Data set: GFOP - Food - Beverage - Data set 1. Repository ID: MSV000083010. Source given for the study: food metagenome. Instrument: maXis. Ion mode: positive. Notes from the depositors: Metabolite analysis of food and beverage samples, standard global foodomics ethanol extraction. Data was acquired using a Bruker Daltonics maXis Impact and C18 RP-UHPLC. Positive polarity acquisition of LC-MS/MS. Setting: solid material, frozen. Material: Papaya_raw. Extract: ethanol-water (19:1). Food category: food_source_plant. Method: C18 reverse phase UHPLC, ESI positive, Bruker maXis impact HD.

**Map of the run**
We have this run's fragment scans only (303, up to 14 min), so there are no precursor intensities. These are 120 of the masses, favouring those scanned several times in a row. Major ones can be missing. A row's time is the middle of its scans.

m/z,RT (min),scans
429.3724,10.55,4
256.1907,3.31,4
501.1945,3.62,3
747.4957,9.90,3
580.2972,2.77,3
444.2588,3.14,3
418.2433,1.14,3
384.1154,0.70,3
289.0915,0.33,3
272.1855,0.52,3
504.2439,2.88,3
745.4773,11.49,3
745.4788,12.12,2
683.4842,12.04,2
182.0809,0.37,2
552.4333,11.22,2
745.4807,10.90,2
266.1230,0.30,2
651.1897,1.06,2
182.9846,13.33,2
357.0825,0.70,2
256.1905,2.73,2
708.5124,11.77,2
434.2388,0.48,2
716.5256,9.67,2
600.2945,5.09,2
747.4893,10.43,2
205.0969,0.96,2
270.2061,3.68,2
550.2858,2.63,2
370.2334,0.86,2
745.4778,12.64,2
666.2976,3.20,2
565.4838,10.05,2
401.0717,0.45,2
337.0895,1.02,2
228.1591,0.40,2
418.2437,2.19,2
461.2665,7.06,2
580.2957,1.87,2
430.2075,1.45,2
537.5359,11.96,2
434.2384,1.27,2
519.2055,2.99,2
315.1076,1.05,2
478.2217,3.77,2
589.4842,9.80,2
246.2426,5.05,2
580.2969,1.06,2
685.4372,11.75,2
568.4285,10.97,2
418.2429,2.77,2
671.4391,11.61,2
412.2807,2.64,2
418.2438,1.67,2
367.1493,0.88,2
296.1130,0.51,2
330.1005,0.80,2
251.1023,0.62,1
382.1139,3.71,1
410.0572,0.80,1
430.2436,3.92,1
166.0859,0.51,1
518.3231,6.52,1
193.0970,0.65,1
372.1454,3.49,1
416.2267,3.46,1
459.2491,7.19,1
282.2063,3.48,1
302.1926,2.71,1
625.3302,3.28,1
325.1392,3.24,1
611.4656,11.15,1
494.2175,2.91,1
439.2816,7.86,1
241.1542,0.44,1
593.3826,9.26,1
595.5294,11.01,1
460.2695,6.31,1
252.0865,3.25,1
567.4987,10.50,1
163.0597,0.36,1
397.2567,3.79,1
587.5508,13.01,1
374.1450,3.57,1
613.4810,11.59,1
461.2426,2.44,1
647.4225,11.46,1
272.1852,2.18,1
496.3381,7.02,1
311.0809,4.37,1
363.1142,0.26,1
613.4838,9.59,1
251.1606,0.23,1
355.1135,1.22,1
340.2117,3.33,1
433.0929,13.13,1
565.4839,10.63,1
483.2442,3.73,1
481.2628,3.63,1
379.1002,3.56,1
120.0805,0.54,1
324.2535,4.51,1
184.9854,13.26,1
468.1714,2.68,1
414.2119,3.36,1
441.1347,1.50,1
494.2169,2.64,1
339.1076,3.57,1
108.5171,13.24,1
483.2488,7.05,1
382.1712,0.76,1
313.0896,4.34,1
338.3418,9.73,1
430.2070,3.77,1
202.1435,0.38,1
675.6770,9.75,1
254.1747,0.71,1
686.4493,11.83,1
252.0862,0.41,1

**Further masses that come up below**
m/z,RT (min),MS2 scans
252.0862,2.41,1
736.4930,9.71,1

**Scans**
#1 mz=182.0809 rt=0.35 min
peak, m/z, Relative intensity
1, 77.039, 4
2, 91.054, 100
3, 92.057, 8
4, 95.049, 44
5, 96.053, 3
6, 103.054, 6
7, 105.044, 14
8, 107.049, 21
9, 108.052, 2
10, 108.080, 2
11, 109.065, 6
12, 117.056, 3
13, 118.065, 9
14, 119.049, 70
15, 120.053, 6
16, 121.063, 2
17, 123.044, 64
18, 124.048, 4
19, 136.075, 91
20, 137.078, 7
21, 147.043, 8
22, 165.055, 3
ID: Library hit: Tyrosine; C9H11NO3; [M+H]+; NC(Cc1ccc(O)cc1)C(=O)O.
Peaks:
77.039 C6H5+ phenyl
91.054 C7H7+ benzyl/tropylium
95.049 C6H7O+ (piece *c1ccc(O)cc1)
103.054 C8H7+
107.049 C7H7O+ hydroxybenzyl
109.065 C7H9O+ (piece *Cc1ccc(O)cc1)
118.065 C8H8N+
119.049 C8H7O+
123.044 C7H7O2+
136.075 C8H10NO+ tyrosine immonium
147.043 C9H7O2+
165.055 C9H9O3+

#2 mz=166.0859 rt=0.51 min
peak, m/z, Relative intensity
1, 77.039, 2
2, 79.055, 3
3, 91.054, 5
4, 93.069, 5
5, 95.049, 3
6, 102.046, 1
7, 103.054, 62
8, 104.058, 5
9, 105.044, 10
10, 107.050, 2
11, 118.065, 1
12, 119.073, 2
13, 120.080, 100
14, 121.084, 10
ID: C9H11NO2, seen as [M+H]+. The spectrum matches Phenylalanine, NC(Cc1ccccc1)C(=O)O (MSI level 2).
Peaks:
79.055 C6H7+ (piece *c1ccccc1)
91.054 C7H7+ benzyl/tropylium
93.069 C7H9+ (piece *Cc1ccccc1)
95.049 C6H7O+
103.054 C8H7+
118.065 C8H8N+
120.080 C8H10N+ phenylalanine immonium

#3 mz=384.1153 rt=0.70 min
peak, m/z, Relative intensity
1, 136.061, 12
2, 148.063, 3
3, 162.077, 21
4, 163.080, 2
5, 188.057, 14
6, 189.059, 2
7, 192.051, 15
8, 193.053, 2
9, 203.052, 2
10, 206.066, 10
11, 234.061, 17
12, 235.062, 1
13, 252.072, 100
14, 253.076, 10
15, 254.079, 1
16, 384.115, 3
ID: Neutral formula C14H17N5O8 ([M+H]+); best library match S-N6-succinyladenosine, SMILES O=C(O)CC(Nc1ncnc2c1ncn2C1OC(CO)C(O)C1O)C(=O)O.
Peaks:
162.077 C7H8N5+
188.057 C8H6N5O+
192.051 C7H6N5O2+
252.072 C9H10N5O4+ (piece *n1cnc2c(NC(CC(=O)O)C(=O)O)ncnc21)
384.115 precursor

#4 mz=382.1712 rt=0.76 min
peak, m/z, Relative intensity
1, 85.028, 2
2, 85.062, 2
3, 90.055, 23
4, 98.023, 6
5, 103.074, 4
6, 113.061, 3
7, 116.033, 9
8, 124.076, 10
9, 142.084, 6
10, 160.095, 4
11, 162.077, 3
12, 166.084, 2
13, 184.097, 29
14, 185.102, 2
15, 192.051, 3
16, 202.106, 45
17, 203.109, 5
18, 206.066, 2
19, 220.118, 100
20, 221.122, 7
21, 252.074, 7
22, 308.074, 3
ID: Tentatively CC(C)(COC1OC(CO)C(O)C(O)C1O)C(O)C(=O)NCCC(=O)O or a related isomer (C15H27NO10, [M+H]+). Class: Fatty Acyls.
Peaks:
90.055 C3H8NO2+
98.023 C4H4NO2+
103.074 C5H11O2+
116.033 C4H6NO3+
124.076 C7H10NO+
184.097 C9H14NO3+
202.106 C9H16NO4+
220.118 C9H18NO5+
Candidates for C15H27NO10 [M+H]+, with the chance of each:
CC(C)(COC1OC(CO)C(O)C(O)C1O)C(O)C(=O)NCCC(=O)O: 0.24
other: 0.76

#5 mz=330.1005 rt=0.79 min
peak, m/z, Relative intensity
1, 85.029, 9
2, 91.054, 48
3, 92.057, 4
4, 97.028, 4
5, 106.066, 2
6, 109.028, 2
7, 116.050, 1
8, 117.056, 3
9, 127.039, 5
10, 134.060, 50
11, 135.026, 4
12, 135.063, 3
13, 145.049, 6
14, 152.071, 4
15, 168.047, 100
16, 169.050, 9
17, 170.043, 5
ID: Tentatively Desulfobenzylglucosinolate, OCC1OC(SC(Cc2ccccc2)=NO)C(O)C(O)C1O (C14H19NO6S, [M+H]+). Class: Organooxygen compounds.
Peaks:
85.029 C4H5O2+
91.054 C7H7+
97.028 C5H5O2+
127.039 C6H7O3+
134.060 C8H8NO+
135.026 C8H7S+
145.049 C6H9O4+
168.047 C8H10NOS+
Candidates for C14H19NO6S [M+H]+, with the chance of each:
Desulfobenzylglucosinolate, OCC1OC(SC(Cc2ccccc2)=NO)C(O)C(O)C1O: 0.54
other: 0.46

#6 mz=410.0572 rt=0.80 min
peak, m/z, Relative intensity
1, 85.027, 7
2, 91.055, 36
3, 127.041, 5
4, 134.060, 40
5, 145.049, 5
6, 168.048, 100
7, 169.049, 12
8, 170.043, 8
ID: [M+H]+ of Benzyl glucosinolate (C14H19NO9S2); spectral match. O=S(=O)(O)ON=C(Cc1ccccc1)SC1OC(CO)C(O)C(O)C1O.
Peaks:
91.055 C7H7+ benzyl/tropylium
134.060 C8H8NO+
145.049 C6H9O4+
168.048 C8H10NOS+

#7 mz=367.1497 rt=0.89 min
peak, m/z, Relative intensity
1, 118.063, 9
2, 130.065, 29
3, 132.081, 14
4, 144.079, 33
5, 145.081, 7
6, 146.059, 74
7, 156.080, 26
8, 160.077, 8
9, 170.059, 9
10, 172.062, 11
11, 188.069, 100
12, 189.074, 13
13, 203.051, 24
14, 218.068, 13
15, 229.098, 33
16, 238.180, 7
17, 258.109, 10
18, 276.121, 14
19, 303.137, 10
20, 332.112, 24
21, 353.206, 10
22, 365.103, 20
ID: Tentative: 1-beta-D-Glucopyranosyl-L-tryptophan (C17H22N2O7, [M+H]+), NC(Cc1cn(C2OC(CO)C(O)C(O)C2O)c2ccccc12)C(=O)O, or a close isomer.
Peaks:
130.065 C9H8N+
132.081 C9H10N+
146.059 C9H8NO+
156.080 C11H10N+
170.059 C11H8NO+
172.062 C10H8N2O+•
188.069 C11H10NO2+
218.068 C11H10N2O3+•
258.109 C12H18O6+•
276.121 C15H18NO4+
332.112 C17H18NO6+

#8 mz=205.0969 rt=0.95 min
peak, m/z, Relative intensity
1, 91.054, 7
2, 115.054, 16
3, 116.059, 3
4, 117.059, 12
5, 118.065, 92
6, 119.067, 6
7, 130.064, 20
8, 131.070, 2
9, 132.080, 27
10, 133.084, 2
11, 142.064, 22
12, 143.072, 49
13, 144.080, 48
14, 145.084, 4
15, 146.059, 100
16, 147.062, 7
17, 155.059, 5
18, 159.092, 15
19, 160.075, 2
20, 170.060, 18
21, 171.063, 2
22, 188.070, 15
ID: Neutral formula C11H12N2O2 ([M+H]+); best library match Tryptophan, SMILES NC(Cc1c[nH]c2ccccc12)C(=O)O.
Peaks:
91.054 C7H7+
115.054 C9H7+
118.065 C8H8N+ (piece *c1c[nH]c2ccccc12)
130.064 C9H8N+ indolylmethyl (quinolinium)
132.080 C9H10N+ (piece *Cc1c[nH]c2ccccc12)
142.064 C10H8N+
143.072 C10H9N+•
144.080 C10H10N+
146.059 C9H8NO+
159.092 C10H11N2+ tryptophan immonium
170.060 C11H8NO+
188.070 C11H10NO2+

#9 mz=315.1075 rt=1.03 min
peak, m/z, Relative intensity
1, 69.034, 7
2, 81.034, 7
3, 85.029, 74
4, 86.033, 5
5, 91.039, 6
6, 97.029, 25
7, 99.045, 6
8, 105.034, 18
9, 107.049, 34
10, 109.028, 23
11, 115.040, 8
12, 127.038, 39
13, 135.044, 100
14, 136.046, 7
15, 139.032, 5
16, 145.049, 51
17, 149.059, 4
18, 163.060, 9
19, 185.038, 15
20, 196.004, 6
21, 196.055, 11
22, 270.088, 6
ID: Tentatively Mandelic acid O-Glucopyranoside, O=C(O)C(OC1OC(CO)C(O)C(O)C1O)c1ccccc1 or a related isomer (C14H18O8, [M+H]+). Class: Organooxygen compounds.
Peaks:
69.034 C4H5O+
81.034 C5H5O+
85.029 C4H5O2+
91.039 C3H7O3+
97.029 C5H5O2+
105.034 C7H5O+
107.049 C7H7O+
109.028 C6H5O2+
127.038 C6H7O3+
135.044 C8H7O2+
145.049 C6H9O4+
149.059 C9H9O2+
163.060 C6H11O5+

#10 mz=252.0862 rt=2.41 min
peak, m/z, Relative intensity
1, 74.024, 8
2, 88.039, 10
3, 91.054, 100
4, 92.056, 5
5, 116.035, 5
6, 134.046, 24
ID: Putatively Phenylacetylaspartic acid (C12H13NO5, [M+H]+): O=C(O)CC(NC(=O)Cc1ccccc1)C(=O)O.
Peaks:
74.024 C2H4NO2+
88.039 C3H6NO2+
91.054 C7H7+ benzyl/tropylium

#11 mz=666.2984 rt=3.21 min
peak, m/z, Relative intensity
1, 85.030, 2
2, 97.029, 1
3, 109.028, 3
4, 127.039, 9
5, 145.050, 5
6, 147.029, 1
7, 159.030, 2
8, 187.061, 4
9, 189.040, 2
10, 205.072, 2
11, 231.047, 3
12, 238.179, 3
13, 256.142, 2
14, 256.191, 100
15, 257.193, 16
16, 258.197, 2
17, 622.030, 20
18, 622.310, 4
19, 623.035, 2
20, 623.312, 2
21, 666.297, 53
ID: [2M+NH4]+ of C15H20N2O6, probably Quinoxalinedione + 2Methyl +, Cc1cc2[nH]c(=O)c(=O)n(CC(O)C(O)C(O)CO)c2cc1C. Another ion of the same compound would help confirm this.
Peaks:
127.039 C6H7O3+
256.191 C14H26NO3+
666.297 precursor

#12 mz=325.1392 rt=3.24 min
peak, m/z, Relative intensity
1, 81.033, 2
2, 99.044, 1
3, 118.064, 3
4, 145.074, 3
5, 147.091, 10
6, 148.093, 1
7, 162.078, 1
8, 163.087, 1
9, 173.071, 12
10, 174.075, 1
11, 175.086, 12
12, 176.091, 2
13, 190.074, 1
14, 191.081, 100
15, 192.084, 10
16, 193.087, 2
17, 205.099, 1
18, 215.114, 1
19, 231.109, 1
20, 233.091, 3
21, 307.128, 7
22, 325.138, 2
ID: [M+H]+ of C15H20N2O6, probably Quinoxalinedione + 2Methyl +, Cc1cc2[nH]c(=O)c(=O)n(CC(O)C(O)C(O)CO)c2cc1C.
Peaks:
147.091 C9H11N2+
173.071 C10H9N2O+
175.086 C10H11N2O+
191.081 C10H11N2O2+ (piece *n1c(=O)c(=O)[nH]c2cc(C)c(C)cc21)
307.128 C15H19N2O5+
325.138 precursor
Candidates for C15H20N2O6 [M+H]+, with the chance of each:
Quinoxalinedione + 2Methyl +, Cc1cc2[nH]c(=O)c(=O)n(CC(O)C(O)C(O)CO)c2cc1C: 0.79
Cc1cc2[nH]c(=O)c(=O)[nH]c2c(CC(O)C(O)C(O)CO)c1C: 0.05
other: 0.16

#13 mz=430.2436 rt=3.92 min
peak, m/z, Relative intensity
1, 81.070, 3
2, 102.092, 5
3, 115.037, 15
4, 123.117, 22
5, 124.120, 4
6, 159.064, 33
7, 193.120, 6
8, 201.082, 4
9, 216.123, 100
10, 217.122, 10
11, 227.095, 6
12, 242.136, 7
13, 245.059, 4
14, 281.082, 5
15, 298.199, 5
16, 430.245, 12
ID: [M+H]+ of C21H35NO8, probably COC(=O)CCC(=O)OCCN1C(C)(C)CC(OC(=O)CCC(=O)OC)CC1(C)C.
Peaks:
102.092 C5H12NO+
123.117 C9H15+
159.064 C7H11O4+ (piece *CCOC(=O)CCC(=O)OC)
216.123 C10H18NO4+
217.122 C14H17O2+
298.199 C16H28NO4+
430.245 precursor
Candidates for C21H35NO8 [M+H]+, with the chance of each:
COC(=O)CCC(=O)OCCN1C(C)(C)CC(OC(=O)CCC(=O)OC)CC1(C)C: 0.77
other: 0.23

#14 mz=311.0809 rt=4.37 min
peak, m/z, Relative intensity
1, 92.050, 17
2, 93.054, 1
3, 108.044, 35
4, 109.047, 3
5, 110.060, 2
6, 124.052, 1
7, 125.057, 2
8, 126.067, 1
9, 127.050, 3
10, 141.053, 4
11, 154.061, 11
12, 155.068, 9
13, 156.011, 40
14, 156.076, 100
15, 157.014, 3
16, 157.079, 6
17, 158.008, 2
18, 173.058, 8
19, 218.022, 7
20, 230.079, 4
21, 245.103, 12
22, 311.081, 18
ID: [M+H]+ of C12H14N4O4S, probably Sulfadimethoxine, COc1cc(NS(=O)(=O)c2ccc(N)cc2)nc(OC)n1.
Peaks:
92.050 C6H6N+ (piece *c1ccc(N)cc1)
108.044 C6H6NO+
154.061 C6H8N3O2+ (piece *Nc1cc(OC)nc(OC)n1)
156.011 C6H6NO2S+ (piece *S(=O)(=O)c1ccc(N)cc1)
156.076 C6H10N3O2+ (piece *Nc1cc(OC)nc(OC)n1)
218.022 C6H8N3O4S+ (piece *S(=O)(=O)Nc1cc(OC)nc(OC)n1)
245.103 C12H13N4O2+
311.081 precursor
Candidates for C12H14N4O4S [M+H]+, with the chance of each:
Sulfadimethoxine, COc1cc(NS(=O)(=O)c2ccc(N)cc2)nc(OC)n1: 0.79
sulphamoprine, COc1cc(OC)nc(NS(=O)(=O)c2ccc(N)cc2)n1: 0.09
Sulfadoxine, COc1ncnc(NS(=O)(=O)c2ccc(N)cc2)c1OC: 0.05
other: 0.07

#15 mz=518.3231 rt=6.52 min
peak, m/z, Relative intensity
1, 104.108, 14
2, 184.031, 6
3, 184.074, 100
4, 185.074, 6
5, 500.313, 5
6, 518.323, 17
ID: Level 3: LPC 18:3 | C26H48NO7P | [M+H]+.
Peaks:
104.108 C5H14NO+
184.074 C5H15NO4P+
500.313 C26H47NO6P+
518.323 precursor

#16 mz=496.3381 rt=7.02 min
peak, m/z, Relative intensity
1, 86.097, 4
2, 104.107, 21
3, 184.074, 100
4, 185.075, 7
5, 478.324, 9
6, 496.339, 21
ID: lysophosphatidylcholine; LPC 16:0; C24H50NO7P; [M+H]+.
Peaks:
104.107 C5H14NO+
184.074 C5H15NO4P+
496.339 precursor

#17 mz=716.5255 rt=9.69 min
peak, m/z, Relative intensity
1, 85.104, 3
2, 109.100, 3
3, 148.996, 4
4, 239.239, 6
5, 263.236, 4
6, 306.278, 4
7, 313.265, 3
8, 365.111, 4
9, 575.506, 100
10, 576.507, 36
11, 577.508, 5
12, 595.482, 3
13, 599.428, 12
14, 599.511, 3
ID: Fragments are those of a phosphatidylethanolamine. Mass fits PE 34:2, C39H74NO8P, as [M+H]+.
Peaks:
263.236 C18H31O+
599.428 C33H62NO6P+•

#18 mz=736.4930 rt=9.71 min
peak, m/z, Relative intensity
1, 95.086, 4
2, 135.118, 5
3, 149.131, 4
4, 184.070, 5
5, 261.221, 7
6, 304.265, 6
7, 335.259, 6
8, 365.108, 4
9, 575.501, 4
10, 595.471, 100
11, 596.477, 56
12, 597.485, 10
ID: [M+H]+ of PE 36:6, C41H70NO8P (rule-based lipid annotation).
Peaks:
95.086 C7H11+
261.221 C18H29O+
595.471 C39H63O4+
596.477 C35H67NO4P+
597.485 C39H65O4+

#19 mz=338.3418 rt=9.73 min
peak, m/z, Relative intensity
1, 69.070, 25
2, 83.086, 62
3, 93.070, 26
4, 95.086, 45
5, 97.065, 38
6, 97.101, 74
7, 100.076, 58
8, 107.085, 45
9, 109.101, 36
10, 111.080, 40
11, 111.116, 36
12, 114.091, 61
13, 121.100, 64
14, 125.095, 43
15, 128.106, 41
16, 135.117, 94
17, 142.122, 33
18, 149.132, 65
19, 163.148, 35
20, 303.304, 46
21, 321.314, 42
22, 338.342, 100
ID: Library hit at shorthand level: FA 22:1 amide | C22H43NO | [M+H]+.
Peaks:
69.070 C5H9+
83.086 C6H11+
93.070 C7H9+
95.086 C7H11+
97.065 C6H9O+
97.101 C7H13+
100.076 C5H10NO+
107.085 C8H11+
109.101 C8H13+
111.080 C7H11O+
111.116 C8H15+
114.091 C6H12NO+
121.100 C9H13+
125.095 C8H13O+
128.106 C7H14NO+
135.117 C10H15+
142.122 C8H16NO+
149.132 C11H17+
163.148 C12H19+
303.304 C22H39+
321.314 C22H41O+
338.342 precursor

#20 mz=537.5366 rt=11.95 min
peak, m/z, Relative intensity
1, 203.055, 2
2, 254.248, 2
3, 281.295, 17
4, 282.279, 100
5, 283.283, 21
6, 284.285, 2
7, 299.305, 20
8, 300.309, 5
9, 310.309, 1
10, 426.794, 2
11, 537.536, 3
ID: Tentatively N-[2-(hexadecanoylamino)ethyl]hexadecanamide, CCCCCCCCCCCCCCCC(=O)NCCNC(=O)CCCCCCCCCCCCCCC or a related isomer (C34H68N2O2, [M+H]+).
Peaks:
281.295 C18H37N2+
282.279 C18H36NO+
299.305 C18H39N2O+
537.536 precursor

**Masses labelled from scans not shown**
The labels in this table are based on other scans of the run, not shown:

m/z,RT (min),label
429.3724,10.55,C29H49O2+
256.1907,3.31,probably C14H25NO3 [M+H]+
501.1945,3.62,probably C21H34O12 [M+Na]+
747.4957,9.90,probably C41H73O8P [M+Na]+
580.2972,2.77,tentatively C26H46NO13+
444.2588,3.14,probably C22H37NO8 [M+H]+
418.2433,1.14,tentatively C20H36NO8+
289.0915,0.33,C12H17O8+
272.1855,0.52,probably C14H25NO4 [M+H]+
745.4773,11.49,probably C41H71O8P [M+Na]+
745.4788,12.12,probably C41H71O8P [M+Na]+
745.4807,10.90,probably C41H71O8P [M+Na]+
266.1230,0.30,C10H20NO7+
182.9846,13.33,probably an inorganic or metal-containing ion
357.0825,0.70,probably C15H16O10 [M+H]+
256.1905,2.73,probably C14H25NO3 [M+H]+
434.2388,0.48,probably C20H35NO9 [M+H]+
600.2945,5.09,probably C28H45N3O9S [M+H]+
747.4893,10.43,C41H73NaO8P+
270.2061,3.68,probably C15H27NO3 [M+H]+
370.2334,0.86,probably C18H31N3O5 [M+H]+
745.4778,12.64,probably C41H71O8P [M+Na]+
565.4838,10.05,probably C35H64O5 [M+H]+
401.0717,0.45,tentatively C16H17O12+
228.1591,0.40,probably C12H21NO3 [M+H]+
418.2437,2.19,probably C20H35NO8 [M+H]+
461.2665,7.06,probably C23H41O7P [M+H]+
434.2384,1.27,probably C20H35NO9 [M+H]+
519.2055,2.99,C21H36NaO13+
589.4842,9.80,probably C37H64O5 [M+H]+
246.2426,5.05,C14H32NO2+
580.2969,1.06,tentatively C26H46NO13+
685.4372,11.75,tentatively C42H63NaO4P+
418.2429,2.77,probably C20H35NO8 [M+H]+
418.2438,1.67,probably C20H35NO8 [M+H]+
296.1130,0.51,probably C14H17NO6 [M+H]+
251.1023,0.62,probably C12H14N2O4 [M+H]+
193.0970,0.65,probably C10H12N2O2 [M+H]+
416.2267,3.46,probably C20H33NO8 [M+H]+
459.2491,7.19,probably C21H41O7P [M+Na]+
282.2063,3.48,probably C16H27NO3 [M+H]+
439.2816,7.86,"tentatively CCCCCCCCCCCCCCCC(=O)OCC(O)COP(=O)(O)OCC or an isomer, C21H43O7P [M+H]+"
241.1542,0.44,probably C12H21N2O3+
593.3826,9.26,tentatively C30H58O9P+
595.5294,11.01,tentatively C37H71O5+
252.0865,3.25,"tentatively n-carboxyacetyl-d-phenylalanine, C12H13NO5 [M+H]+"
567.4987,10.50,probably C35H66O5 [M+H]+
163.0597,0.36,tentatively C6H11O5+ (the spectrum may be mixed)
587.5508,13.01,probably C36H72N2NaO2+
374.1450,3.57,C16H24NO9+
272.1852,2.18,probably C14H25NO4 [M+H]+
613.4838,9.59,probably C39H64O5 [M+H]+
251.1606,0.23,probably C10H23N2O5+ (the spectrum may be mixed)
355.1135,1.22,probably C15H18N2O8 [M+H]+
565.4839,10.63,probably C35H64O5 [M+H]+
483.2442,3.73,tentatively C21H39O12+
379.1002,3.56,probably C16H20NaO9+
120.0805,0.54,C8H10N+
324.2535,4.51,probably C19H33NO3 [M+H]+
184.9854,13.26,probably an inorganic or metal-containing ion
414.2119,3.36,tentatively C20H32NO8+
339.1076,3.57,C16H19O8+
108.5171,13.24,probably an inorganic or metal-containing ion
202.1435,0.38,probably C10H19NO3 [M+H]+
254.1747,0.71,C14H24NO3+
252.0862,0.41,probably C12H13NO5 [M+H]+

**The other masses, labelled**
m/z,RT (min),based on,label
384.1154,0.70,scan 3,"putatively S-N6-succinyladenosine, C14H17N5O8 [M+H]+"
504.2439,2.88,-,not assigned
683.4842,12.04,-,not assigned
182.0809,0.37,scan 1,"putatively Tyrosine, C9H11NO3 [M+H]+"
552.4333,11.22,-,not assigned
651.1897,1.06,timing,probably [2M+Na]+ of the molecule that gives 315.1076 (tentatively Mandelic acid O-Glucopyranoside or an isomer)
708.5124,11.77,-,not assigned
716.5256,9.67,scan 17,"PE 34:2, C39H74NO8P [M+H]+"
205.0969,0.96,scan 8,"putatively Tryptophan, C11H12N2O2 [M+H]+"
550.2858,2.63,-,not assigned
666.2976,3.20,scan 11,"likely Quinoxalinedione + 2Methyl +, C15H20N2O6 [2M+NH4]+"
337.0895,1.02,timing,probably [M+Na]+ of the molecule that gives 315.1076 (tentatively Mandelic acid O-Glucopyranoside or an isomer)
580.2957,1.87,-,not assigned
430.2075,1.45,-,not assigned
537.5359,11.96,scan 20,"tentatively N-[2-(hexadecanoylamino)ethyl]hexadecanamide or an isomer, C34H68N2O2 [M+H]+, usually a lab contaminant"
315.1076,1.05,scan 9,"tentatively Mandelic acid O-Glucopyranoside or an isomer, C14H18O8 [M+H]+"
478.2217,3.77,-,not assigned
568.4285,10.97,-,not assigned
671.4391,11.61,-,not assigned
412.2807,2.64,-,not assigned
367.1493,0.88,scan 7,"tentatively 1-beta-D-Glucopyranosyl-L-tryptophan or an isomer, C17H22N2O7 [M+H]+"
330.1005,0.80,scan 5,"tentatively Desulfobenzylglucosinolate, C14H19NO6S [M+H]+"
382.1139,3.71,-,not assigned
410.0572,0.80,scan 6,"putatively Benzyl glucosinolate, C14H19NO9S2 [M+H]+"
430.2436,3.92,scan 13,"likely COC(=O)CCC(=O)OCCN1C(C)(C)CC(OC(=O)CCC(=O)OC)CC1(C)C, C21H35NO8 [M+H]+, usually a lab contaminant"
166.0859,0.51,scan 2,"putatively Phenylalanine, C9H11NO2 [M+H]+"
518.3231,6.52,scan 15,"LPC 18:3, C26H48NO7P [M+H]+"
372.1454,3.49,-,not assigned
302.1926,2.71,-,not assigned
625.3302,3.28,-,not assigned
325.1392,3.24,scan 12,"likely Quinoxalinedione + 2Methyl +, C15H20N2O6 [M+H]+"
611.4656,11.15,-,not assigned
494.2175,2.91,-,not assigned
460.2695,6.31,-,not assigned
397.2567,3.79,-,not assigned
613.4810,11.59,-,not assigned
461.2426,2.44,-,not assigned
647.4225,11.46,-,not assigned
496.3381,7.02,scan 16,"LPC 16:0, C24H50NO7P [M+H]+"
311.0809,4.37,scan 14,"likely Sulfadimethoxine, C12H14N4O4S [M+H]+, often an added standard"
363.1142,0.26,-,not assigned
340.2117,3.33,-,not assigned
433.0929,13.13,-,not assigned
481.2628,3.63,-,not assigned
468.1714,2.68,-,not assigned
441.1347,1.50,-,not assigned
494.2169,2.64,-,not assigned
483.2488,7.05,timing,probably [M+Na]+ of the molecule that gives 461.2665 (C23H41O7P)
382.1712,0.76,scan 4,"tentatively CC(C)(COC1OC(CO)C(O)C(O)C1O)C(O)C(=O)NCCC(=O)O or an isomer, C15H27NO10 [M+H]+"
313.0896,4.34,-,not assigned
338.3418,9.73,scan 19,"putatively FA 22:1 amide, C22H43NO [M+H]+, usually a lab contaminant"
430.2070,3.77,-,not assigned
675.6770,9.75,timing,"probably [2M+H]+ of the molecule that gives 338.3418 (putatively FA 22:1 amide), usually a lab contaminant"
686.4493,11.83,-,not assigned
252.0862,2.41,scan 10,"putatively Phenylacetylaspartic acid, C12H13NO5 [M+H]+"
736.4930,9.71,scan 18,"PE 36:6, C41H70NO8P [M+H]+"

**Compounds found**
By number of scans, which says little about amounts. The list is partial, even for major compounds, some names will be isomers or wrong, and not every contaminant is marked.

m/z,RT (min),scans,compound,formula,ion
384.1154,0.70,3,putatively S-N6-succinyladenosine,C14H17N5O8,[M+H]+
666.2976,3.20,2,likely Quinoxalinedione + 2Methyl +,C15H20N2O6,[2M+NH4]+
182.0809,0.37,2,putatively Tyrosine,C9H11NO3,[M+H]+
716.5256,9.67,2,PE 34:2,C39H74NO8P,[M+H]+
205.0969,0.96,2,putatively Tryptophan,C11H12N2O2,[M+H]+
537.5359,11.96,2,"tentatively N-[2-(hexadecanoylamino)ethyl]hexadecanamide or an isomer, usually a lab contaminant",C34H68N2O2,[M+H]+
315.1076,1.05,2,tentatively Mandelic acid O-Glucopyranoside or an isomer,C14H18O8,[M+H]+
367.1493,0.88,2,tentatively 1-beta-D-Glucopyranosyl-L-tryptophan or an isomer,C17H22N2O7,[M+H]+
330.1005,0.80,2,tentatively Desulfobenzylglucosinolate,C14H19NO6S,[M+H]+
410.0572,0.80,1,putatively Benzyl glucosinolate,C14H19NO9S2,[M+H]+
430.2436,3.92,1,"likely COC(=O)CCC(=O)OCCN1C(C)(C)CC(OC(=O)CCC(=O)OC)CC1(C)C, usually a lab contaminant",C21H35NO8,[M+H]+
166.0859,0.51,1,putatively Phenylalanine,C9H11NO2,[M+H]+
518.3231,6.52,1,LPC 18:3,C26H48NO7P,[M+H]+
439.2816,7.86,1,tentatively CCCCCCCCCCCCCCCC(=O)OCC(O)COP(=O)(O)OCC or an isomer,C21H43O7P,[M+H]+
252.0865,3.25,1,tentatively n-carboxyacetyl-d-phenylalanine,C12H13NO5,[M+H]+
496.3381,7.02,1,LPC 16:0,C24H50NO7P,[M+H]+
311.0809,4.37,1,"likely Sulfadimethoxine, often an added standard",C12H14N4O4S,[M+H]+
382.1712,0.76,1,tentatively CC(C)(COC1OC(CO)C(O)C(O)C1O)C(O)C(=O)NCCC(=O)O or an isomer,C15H27NO10,[M+H]+
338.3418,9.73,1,"putatively FA 22:1 amide, usually a lab contaminant",C22H43NO,[M+H]+
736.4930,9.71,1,PE 36:6,C41H70NO8P,[M+H]+
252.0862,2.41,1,putatively Phenylacetylaspartic acid,C12H13NO5,[M+H]+